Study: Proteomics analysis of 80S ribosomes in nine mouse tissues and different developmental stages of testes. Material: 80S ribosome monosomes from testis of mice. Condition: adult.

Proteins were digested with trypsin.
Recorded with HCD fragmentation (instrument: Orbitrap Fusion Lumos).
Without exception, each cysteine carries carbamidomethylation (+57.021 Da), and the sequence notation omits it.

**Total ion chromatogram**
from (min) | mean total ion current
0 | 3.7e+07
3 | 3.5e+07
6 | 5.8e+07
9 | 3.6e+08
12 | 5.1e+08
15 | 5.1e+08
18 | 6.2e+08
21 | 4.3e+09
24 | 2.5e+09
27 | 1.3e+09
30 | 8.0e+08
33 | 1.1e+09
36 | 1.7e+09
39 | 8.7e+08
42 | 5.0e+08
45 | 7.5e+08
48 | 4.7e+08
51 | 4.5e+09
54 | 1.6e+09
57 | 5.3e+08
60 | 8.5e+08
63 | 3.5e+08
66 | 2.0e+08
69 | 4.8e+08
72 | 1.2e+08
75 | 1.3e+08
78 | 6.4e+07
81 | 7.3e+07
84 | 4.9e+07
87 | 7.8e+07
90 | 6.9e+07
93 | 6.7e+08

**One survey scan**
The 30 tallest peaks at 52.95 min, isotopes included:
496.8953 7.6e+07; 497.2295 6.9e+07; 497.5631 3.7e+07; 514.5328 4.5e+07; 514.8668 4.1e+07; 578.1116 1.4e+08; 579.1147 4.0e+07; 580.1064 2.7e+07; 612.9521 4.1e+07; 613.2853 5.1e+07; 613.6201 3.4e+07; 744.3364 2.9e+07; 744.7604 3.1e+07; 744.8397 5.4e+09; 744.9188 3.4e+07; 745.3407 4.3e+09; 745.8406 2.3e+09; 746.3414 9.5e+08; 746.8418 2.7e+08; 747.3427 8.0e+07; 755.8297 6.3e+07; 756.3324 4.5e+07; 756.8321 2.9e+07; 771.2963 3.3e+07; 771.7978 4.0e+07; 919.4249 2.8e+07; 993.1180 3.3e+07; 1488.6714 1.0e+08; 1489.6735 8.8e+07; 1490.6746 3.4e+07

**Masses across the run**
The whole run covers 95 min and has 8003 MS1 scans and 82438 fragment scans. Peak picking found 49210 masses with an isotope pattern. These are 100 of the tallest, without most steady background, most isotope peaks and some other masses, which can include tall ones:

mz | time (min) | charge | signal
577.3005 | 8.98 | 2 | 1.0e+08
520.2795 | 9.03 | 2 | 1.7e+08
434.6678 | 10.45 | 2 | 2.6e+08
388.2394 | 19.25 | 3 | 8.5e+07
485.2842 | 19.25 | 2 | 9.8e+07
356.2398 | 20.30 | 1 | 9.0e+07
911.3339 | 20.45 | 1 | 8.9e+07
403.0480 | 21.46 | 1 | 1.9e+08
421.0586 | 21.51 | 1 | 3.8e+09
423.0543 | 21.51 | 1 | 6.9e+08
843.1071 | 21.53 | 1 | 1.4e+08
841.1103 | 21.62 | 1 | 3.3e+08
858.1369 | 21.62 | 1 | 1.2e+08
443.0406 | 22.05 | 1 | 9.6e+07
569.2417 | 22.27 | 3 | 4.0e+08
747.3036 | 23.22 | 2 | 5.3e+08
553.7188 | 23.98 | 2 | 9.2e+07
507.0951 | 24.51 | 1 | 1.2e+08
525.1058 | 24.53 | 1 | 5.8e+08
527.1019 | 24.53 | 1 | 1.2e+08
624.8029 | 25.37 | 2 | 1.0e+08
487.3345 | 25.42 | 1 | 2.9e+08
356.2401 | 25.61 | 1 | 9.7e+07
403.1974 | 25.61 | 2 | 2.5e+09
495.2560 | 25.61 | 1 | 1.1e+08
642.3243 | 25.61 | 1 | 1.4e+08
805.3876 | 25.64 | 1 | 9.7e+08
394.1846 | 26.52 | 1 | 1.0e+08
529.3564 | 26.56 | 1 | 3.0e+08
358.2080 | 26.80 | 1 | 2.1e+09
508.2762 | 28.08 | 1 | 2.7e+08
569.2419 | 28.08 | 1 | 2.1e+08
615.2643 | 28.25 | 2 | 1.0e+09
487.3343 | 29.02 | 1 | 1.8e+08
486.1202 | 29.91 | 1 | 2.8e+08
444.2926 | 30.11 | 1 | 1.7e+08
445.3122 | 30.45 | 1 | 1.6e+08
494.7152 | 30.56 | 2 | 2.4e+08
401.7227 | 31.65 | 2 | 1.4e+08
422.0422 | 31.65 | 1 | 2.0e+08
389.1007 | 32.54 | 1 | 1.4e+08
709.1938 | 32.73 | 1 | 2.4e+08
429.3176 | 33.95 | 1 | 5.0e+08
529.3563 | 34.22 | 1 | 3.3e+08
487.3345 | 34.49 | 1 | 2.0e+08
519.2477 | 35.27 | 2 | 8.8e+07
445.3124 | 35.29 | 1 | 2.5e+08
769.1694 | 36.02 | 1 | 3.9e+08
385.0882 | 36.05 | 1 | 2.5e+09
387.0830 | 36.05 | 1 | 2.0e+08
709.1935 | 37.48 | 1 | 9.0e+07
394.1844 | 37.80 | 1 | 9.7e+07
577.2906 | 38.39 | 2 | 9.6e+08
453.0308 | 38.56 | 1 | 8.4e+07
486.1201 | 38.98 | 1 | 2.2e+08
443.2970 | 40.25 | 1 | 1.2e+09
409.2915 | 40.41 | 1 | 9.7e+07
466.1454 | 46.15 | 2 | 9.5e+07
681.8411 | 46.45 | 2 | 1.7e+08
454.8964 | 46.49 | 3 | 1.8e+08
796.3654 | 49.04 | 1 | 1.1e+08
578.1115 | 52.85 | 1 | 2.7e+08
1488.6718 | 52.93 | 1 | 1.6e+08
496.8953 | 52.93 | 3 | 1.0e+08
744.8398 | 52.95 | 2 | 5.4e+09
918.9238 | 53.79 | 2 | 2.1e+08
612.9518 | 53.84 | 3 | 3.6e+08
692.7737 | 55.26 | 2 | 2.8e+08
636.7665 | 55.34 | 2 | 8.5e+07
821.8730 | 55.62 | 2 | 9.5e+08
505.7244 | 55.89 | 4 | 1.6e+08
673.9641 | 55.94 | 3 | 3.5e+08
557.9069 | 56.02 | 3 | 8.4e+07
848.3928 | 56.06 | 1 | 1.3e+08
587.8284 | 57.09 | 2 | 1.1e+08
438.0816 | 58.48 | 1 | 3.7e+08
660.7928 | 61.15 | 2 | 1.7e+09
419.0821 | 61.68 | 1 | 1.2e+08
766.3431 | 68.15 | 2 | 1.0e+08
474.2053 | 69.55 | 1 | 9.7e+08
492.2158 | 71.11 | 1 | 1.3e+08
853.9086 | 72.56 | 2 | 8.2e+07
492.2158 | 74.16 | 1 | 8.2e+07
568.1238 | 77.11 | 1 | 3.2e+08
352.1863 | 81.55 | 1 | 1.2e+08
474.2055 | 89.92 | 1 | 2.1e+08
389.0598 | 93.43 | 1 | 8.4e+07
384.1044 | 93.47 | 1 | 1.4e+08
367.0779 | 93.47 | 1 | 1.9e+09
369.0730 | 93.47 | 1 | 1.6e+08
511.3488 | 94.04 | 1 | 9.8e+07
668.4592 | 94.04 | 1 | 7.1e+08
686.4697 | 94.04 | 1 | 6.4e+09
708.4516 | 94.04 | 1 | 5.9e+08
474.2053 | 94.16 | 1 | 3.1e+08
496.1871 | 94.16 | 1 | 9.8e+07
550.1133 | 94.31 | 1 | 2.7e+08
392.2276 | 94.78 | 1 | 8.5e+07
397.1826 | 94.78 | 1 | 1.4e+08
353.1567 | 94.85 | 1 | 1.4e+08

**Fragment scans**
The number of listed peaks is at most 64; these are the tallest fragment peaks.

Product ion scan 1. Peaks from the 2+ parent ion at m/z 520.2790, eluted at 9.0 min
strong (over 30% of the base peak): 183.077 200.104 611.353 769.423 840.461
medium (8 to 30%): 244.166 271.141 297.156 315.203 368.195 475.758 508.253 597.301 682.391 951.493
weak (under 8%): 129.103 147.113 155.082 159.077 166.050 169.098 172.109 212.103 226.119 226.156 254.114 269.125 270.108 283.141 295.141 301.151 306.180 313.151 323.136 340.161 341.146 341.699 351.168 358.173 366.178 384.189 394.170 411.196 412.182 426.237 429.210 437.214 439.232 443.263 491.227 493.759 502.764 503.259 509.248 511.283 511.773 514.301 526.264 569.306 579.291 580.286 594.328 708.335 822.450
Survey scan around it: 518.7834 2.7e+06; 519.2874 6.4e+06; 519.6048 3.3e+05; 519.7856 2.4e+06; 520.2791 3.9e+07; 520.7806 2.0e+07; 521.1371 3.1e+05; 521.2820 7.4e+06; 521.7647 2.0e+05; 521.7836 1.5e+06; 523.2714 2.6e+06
Candidates, best first:
  AQASAPAQAPK | 0.99
Source protein: Large ribosomal subunit protein eL29 (Rpl29, P47915)
Peak identities:
ion	m/z
y9	840.461
b2	200.104
y6	611.353
y8	769.423
b2-NH3	183.077
b3	271.141
y7	682.391
internal APAQ	368.195
internal PAQ	297.156
y2	244.166
y3	315.203
y10-H2O 2+	475.758
b6-H2O	508.253
b7	597.301
y10-NH3	951.493
b6	526.264
b7-H2O	579.291
y6 2+	306.180
b4-H2O	340.161
a2	172.109
y9-H2O	822.450
b4-NH3	341.146
y4	443.263
b5-H2O	411.196
b3-NH3	254.114
b4	358.173
y5	514.301
b5	429.210
y4-NH3	426.237
y2-H2O	226.156
y1	147.113
y1-H2O	129.103
precursor-NH3 2+	511.773
y6-NH3	594.328
internal AS	159.077
y7 2+	341.699
internal AP	169.098
a7	569.306
b5-NH3	412.182
b8-NH3	708.335

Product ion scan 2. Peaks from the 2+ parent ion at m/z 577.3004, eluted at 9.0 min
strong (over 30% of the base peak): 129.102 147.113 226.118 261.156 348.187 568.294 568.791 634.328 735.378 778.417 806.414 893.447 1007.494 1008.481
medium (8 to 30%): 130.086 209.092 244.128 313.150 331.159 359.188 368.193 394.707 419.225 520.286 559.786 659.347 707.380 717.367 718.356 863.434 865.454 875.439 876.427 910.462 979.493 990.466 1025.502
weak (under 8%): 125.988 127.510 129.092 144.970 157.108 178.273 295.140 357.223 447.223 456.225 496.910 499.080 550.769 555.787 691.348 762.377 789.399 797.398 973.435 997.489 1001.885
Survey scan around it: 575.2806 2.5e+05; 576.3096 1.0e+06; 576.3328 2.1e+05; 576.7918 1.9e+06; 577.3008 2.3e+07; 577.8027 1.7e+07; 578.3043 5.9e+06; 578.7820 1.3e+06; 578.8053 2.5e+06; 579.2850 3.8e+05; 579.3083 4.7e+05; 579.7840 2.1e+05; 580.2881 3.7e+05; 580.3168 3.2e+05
Candidates, best first:
  RLSYNTASNK | 0.99
Source protein: Large ribosomal subunit protein eL34 (Rpl34, Q9D1R9)
Peak identities:
ion	m/z
y1-H2O	129.102
precursor-NH3 2+	568.791
b8	893.447
b7	806.414
precursor-H2O 2+	568.294
b9	1007.494
y1	147.113
b6	735.378
y2	261.156
y3	348.187
a7	778.417
b5	634.328
a8	865.454
y2-NH3	244.128
b4	520.286
b8-H2O	875.439
b6 2+	368.193
y1-NH3	130.086
b8-NH3	876.427
b6-H2O	717.367
b7-H2O 2+	394.707
b6-H2O 2+	359.188
y9-H2O	979.493
a6	707.380
y3-NH3	331.159
b9-NH3	990.466
y4	419.225
b6-NH3	718.356
b8 2+	447.223
b3	357.223
y9	997.489

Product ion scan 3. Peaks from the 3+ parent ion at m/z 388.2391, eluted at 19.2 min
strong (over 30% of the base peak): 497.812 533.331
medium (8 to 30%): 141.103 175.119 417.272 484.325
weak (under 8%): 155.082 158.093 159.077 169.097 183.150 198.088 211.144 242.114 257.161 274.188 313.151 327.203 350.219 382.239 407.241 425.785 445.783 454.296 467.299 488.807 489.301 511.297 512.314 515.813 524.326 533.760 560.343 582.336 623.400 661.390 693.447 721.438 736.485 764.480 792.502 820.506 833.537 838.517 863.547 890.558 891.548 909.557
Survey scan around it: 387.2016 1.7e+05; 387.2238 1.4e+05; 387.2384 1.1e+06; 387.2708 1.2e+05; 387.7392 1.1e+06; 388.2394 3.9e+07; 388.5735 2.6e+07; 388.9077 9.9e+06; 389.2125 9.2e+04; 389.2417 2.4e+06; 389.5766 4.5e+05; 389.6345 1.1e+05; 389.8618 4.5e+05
Candidates, best first:
  PASGPIRPIVR | 0.99
Source protein: Large ribosomal subunit protein eL13 (Rpl13, P47963)
Peak identities:
ion	m/z
y10 2+	533.331
y9 2+	497.812
a2	141.103
y1	175.119
y4	484.325
y7-NH3 2+	417.272
b2	169.097
y8 2+	454.296
y10-H2O 2+	524.326
y8-NH3 2+	445.783
y5-NH3	623.400
y6-NH3	736.485
y9-NH3 2+	489.301
y7 2+	425.785
y8-NH3	890.558
y7-NH3	833.537
internal PI-CO	183.150
y1-NH3	158.093
y2-NH3	257.161
y4-NH3	467.299
internal SGP	242.114
internal PI	211.144
y9-H2O 2+	488.807
internal GP	155.082
b4	313.151
internal AS	159.077
precursor-H2O 3+	382.239
y2	274.188

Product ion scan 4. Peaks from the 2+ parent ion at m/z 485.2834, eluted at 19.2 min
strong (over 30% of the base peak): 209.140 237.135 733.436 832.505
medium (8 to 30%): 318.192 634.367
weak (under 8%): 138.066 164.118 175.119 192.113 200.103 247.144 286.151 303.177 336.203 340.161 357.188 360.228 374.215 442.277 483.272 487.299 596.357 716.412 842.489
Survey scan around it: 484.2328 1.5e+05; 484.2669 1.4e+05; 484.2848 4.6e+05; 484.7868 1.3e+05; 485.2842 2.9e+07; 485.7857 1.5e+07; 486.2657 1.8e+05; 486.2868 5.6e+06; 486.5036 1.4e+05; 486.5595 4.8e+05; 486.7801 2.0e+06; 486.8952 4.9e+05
Candidates, best first:
  HVVFIAQR | 0.99
Source protein: Small ribosomal subunit protein eS7 (Rps7, P62082)
Peak identities:
ion	m/z
y6	733.436
a2	209.140
b2	237.135
y7	832.505
y5	634.367
b3-H2O	318.192
y1	175.119
b3	336.203
y4	487.299
y3	374.215
y3-NH3	357.188
y2-NH3	286.151
b4	483.272
y6-NH3	716.412
internal VF	247.144
internal VFI	360.228
b5	596.357
internal AQ	200.103
y2	303.177

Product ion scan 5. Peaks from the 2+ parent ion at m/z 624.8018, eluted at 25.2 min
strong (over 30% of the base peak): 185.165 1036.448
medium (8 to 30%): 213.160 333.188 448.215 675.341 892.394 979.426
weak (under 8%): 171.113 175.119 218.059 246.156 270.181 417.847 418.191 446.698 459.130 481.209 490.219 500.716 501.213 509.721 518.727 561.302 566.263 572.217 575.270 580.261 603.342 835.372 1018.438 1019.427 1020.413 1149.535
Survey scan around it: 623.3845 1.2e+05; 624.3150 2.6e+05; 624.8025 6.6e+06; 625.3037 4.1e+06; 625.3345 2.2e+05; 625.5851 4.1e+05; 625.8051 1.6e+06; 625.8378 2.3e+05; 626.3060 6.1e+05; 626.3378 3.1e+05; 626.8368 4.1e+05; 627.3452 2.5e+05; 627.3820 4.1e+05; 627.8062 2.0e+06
Candidates, best first:
  VIGSGCNLDSAR | 0.99
Source protein: L-lactate dehydrogenase C chain (Ldhc, P00342) (or a close relative)
Peak identities:
ion	m/z
y10	1036.448
a2	185.165
y8	892.394
b2	213.160
y9	979.426
y4	448.215
y3	333.188
y6	675.341
y7	835.372
y11 2+	575.270
y5	561.302
y10-H2O	1018.438
y10-NH3	1019.427
b3	270.181
y11	1149.535
y10-H2O 2+	509.721
y10 2+	518.727
y1	175.119
y11-H2O 2+	566.263
y7 2+	418.191
internal IG	171.113
y9 2+	490.219
y2	246.156
y9-H2O 2+	481.209
y8 2+	446.698
internal GC	218.059

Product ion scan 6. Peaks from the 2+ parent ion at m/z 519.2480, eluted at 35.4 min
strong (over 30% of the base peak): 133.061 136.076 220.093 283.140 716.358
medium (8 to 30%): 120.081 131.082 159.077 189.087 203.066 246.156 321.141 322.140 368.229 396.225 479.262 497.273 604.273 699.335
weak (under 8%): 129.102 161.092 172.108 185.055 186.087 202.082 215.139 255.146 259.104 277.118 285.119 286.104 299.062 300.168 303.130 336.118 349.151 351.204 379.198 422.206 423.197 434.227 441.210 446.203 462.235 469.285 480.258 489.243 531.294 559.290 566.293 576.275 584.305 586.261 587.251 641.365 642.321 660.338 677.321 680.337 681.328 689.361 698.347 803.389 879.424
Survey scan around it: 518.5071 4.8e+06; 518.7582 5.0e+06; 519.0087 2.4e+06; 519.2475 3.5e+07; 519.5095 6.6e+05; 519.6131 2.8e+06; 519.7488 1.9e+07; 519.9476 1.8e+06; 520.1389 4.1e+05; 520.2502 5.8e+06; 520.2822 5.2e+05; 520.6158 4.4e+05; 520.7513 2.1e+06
Candidates, best first:
  SAYPGQITSN | 0.99
Source protein: Serine protease 1 (PRSS1, P00760, Bos taurus), a common contaminant
Peak identities:
ion	m/z
Y immonium	136.076
internal PGQ	283.140
y2	220.093
y1	133.061
y7	716.358
internal PGQI	396.225
y2-NH3	203.066
y3	321.141
b2	159.077
b3	322.140
a2	131.082
b6	604.273
internal PGQIT	497.273
internal TS	189.087
y4	434.227
a6	576.275
internal YPGQ	446.203
y2-H2O	202.082
internal PGQITS	584.305
internal IT	215.139
y3-H2O	303.130
y7-H2O	698.347
y8	879.424
internal TS-CO	161.092
b6-H2O	586.261
internal GQ	186.087
b6-NH3	587.251

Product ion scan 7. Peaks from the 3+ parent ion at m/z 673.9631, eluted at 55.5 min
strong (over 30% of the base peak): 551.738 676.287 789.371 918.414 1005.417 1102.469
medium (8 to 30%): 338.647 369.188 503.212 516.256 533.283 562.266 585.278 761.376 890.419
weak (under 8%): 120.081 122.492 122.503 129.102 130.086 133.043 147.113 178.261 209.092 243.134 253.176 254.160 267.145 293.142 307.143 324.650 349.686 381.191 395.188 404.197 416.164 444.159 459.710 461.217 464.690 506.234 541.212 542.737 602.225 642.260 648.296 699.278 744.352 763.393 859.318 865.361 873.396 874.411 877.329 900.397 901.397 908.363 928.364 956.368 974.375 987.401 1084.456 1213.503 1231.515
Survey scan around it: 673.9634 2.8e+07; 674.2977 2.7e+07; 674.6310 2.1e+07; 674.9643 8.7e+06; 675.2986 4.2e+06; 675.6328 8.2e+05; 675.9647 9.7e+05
Candidates, best first:
  GLM(+15.99)CPDHKEEVTHYCK | 0.90
Source protein: Tripartite motif-containing protein 46 (Trim46, Q7TNM2)
Peak identities:
ion	m/z
y7-H2O	918.414
y6-H2O	789.371
b10	1213.503
y6-H2O 2+	395.188
y6 2+	404.197
C(cam) immonium	133.043
y7-H2O 2+	459.710
b9	1084.456
y1	147.113
y2	307.143
y1-H2O	129.102
internal DHK	381.191
y1-NH3	130.086
b9 2+	542.737

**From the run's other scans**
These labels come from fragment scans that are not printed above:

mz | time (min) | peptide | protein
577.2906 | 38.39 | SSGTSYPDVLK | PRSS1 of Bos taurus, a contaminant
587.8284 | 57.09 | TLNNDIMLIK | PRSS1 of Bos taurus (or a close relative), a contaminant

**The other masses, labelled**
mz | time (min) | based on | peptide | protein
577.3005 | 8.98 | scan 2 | RLSYNTASNK | Rpl34
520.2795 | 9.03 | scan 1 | AQASAPAQAPK | Rpl29
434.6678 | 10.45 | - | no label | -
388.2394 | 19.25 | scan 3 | PASGPIRPIVR | Rpl13
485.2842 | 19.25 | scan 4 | HVVFIAQR | Rps7
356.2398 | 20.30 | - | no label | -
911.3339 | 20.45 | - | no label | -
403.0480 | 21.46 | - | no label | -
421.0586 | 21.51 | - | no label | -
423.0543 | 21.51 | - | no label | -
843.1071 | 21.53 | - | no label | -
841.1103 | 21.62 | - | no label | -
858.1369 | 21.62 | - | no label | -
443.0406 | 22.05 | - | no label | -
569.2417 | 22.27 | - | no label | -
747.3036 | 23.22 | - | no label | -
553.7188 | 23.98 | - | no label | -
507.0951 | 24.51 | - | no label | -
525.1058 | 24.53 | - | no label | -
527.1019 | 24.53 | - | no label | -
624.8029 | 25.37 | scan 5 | VIGSGCNLDSAR | Ldhc (or a close relative)
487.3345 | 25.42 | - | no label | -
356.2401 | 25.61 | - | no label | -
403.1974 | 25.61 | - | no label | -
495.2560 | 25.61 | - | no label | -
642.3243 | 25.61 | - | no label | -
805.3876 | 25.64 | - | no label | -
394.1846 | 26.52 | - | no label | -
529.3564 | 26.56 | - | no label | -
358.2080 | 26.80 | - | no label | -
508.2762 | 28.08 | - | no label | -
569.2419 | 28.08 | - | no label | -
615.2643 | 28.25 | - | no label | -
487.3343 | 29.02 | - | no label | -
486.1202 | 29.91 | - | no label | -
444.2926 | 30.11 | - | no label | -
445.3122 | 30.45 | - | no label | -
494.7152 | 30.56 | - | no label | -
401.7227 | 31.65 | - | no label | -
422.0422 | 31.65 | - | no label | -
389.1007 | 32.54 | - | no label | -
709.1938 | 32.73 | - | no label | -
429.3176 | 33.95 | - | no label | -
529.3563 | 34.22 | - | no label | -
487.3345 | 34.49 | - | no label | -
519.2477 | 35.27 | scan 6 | SAYPGQITSN | PRSS1 of Bos taurus, a contaminant
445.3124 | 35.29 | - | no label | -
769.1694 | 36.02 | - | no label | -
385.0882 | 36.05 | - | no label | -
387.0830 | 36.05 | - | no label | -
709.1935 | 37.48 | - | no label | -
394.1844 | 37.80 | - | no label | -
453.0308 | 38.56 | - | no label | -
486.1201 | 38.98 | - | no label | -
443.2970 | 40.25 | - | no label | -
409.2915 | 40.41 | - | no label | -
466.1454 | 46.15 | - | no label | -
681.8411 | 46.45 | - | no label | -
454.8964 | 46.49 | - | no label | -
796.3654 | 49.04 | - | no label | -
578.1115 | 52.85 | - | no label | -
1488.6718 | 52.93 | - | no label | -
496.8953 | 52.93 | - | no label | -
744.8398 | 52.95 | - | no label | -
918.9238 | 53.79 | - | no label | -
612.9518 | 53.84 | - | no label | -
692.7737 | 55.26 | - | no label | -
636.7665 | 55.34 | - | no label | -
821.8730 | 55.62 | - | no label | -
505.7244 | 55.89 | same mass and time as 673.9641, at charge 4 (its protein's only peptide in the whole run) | GLM(+15.99)CPDHKEEVTHYCK | Trim46 (rests on one peptide)
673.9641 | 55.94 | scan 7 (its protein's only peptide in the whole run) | GLM(+15.99)CPDHKEEVTHYCK | Trim46 (rests on one peptide)
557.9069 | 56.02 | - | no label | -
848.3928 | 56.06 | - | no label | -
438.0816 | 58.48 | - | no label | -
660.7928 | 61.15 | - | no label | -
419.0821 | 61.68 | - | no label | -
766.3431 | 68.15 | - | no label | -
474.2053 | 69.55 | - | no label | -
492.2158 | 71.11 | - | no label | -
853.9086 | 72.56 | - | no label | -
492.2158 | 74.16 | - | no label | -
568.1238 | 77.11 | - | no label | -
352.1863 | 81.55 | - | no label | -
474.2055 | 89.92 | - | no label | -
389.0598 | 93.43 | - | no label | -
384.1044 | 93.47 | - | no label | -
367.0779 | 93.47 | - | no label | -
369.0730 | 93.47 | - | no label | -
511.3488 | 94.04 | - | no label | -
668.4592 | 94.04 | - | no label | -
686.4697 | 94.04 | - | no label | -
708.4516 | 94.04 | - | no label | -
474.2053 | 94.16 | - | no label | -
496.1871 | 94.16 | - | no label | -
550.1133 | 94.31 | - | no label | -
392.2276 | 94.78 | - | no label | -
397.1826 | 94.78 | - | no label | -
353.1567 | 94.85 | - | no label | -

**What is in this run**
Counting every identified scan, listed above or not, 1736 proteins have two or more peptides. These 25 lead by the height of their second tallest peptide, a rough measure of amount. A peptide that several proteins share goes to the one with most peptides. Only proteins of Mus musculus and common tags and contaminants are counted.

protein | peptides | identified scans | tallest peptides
Serine protease 1 (PRSS1, P00760, Bos taurus), a common contaminant | 36 | 101 | 9.6e+08 1.1e+08 1.1e+08
Large ribosomal subunit protein uL4 (Rpl4, Q9D8E6) | 37 | 72 | 6.5e+07 6.3e+07 5.5e+07
Large ribosomal subunit protein eL8 (Rpl7a, P12970) | 30 | 57 | 5.7e+07 5.6e+07 4.2e+07
Small ribosomal subunit protein eS6 (Rps6, P62754) | 21 | 40 | 5.2e+07 5.1e+07 1.6e+07
Large ribosomal subunit protein eL13 (Rpl13, P47963) | 20 | 40 | 8.5e+07 5.0e+07 4.5e+07
Heat shock-related 70 kDa protein 2 (Hspa2, P17156) | 50 | 110 | 7.2e+07 4.8e+07 3.7e+07
Small ribosomal subunit protein eS1 (Rps3a, P97351) | 43 | 76 | 5.6e+07 4.6e+07 4.3e+07
Large ribosomal subunit protein eL6 (Rpl6, P47911) | 22 | 42 | 6.1e+07 4.6e+07 3.9e+07
Large ribosomal subunit protein eL24 (Rpl24, Q8BP67) | 13 | 29 | 4.6e+07 4.5e+07 2.1e+07
L-lactate dehydrogenase C chain (Ldhc, P00342) | 29 | 63 | 1.0e+08 4.4e+07 3.7e+07
Large ribosomal subunit protein P2 (Rplp2, P99027) | 13 | 20 | 7.9e+07 4.4e+07 2.1e+07
Large ribosomal subunit protein eL15 (Rpl15, Q9CZM2) | 16 | 32 | 4.7e+07 4.3e+07 3.4e+07
Large ribosomal subunit protein uL2 (Rpl8, P62918) | 21 | 37 | 5.3e+07 4.2e+07 3.0e+07
Small ribosomal subunit protein eS19 (Rps19, Q9CZX8) | 18 | 36 | 6.8e+07 4.2e+07 3.7e+07
Small ribosomal subunit protein eS8 (Rps8, P62242) | 18 | 33 | 6.6e+07 4.2e+07 3.5e+07
Large ribosomal subunit protein uL5 (Rpl11, Q9CXW4) | 13 | 30 | 4.3e+07 4.2e+07 2.0e+07
Small ribosomal subunit protein uS2 (Rpsa, P14206) | 11 | 24 | 5.6e+07 4.2e+07 3.0e+07
Small ribosomal subunit protein uS13 (Rps18, P62270) | 18 | 34 | 4.6e+07 4.1e+07 3.0e+07
Large ribosomal subunit protein eL34 (Rpl34, Q9D1R9) | 11 | 21 | 1.0e+08 4.1e+07 4.0e+07
Y-box-binding protein 2 (Ybx2, Q9Z2C8) | 31 | 87 | 4.7e+07 4.0e+07 3.6e+07
Large ribosomal subunit protein uL10 (Rplp0, P14869) | 14 | 27 | 5.7e+07 3.9e+07 3.1e+07
Large ribosomal subunit protein uL18 (Rpl5, P47962) | 35 | 69 | 4.9e+07 3.8e+07 2.6e+07
Large ribosomal subunit protein eL30 (Rpl30, P62889) | 15 | 32 | 6.8e+07 3.8e+07 2.2e+07
Large ribosomal subunit protein uL23 (Rpl23a, P62751) | 20 | 32 | 6.9e+07 3.7e+07 3.3e+07
Large ribosomal subunit protein eL21 (Rpl21, O09167) | 14 | 24 | 5.3e+07 3.6e+07 2.3e+07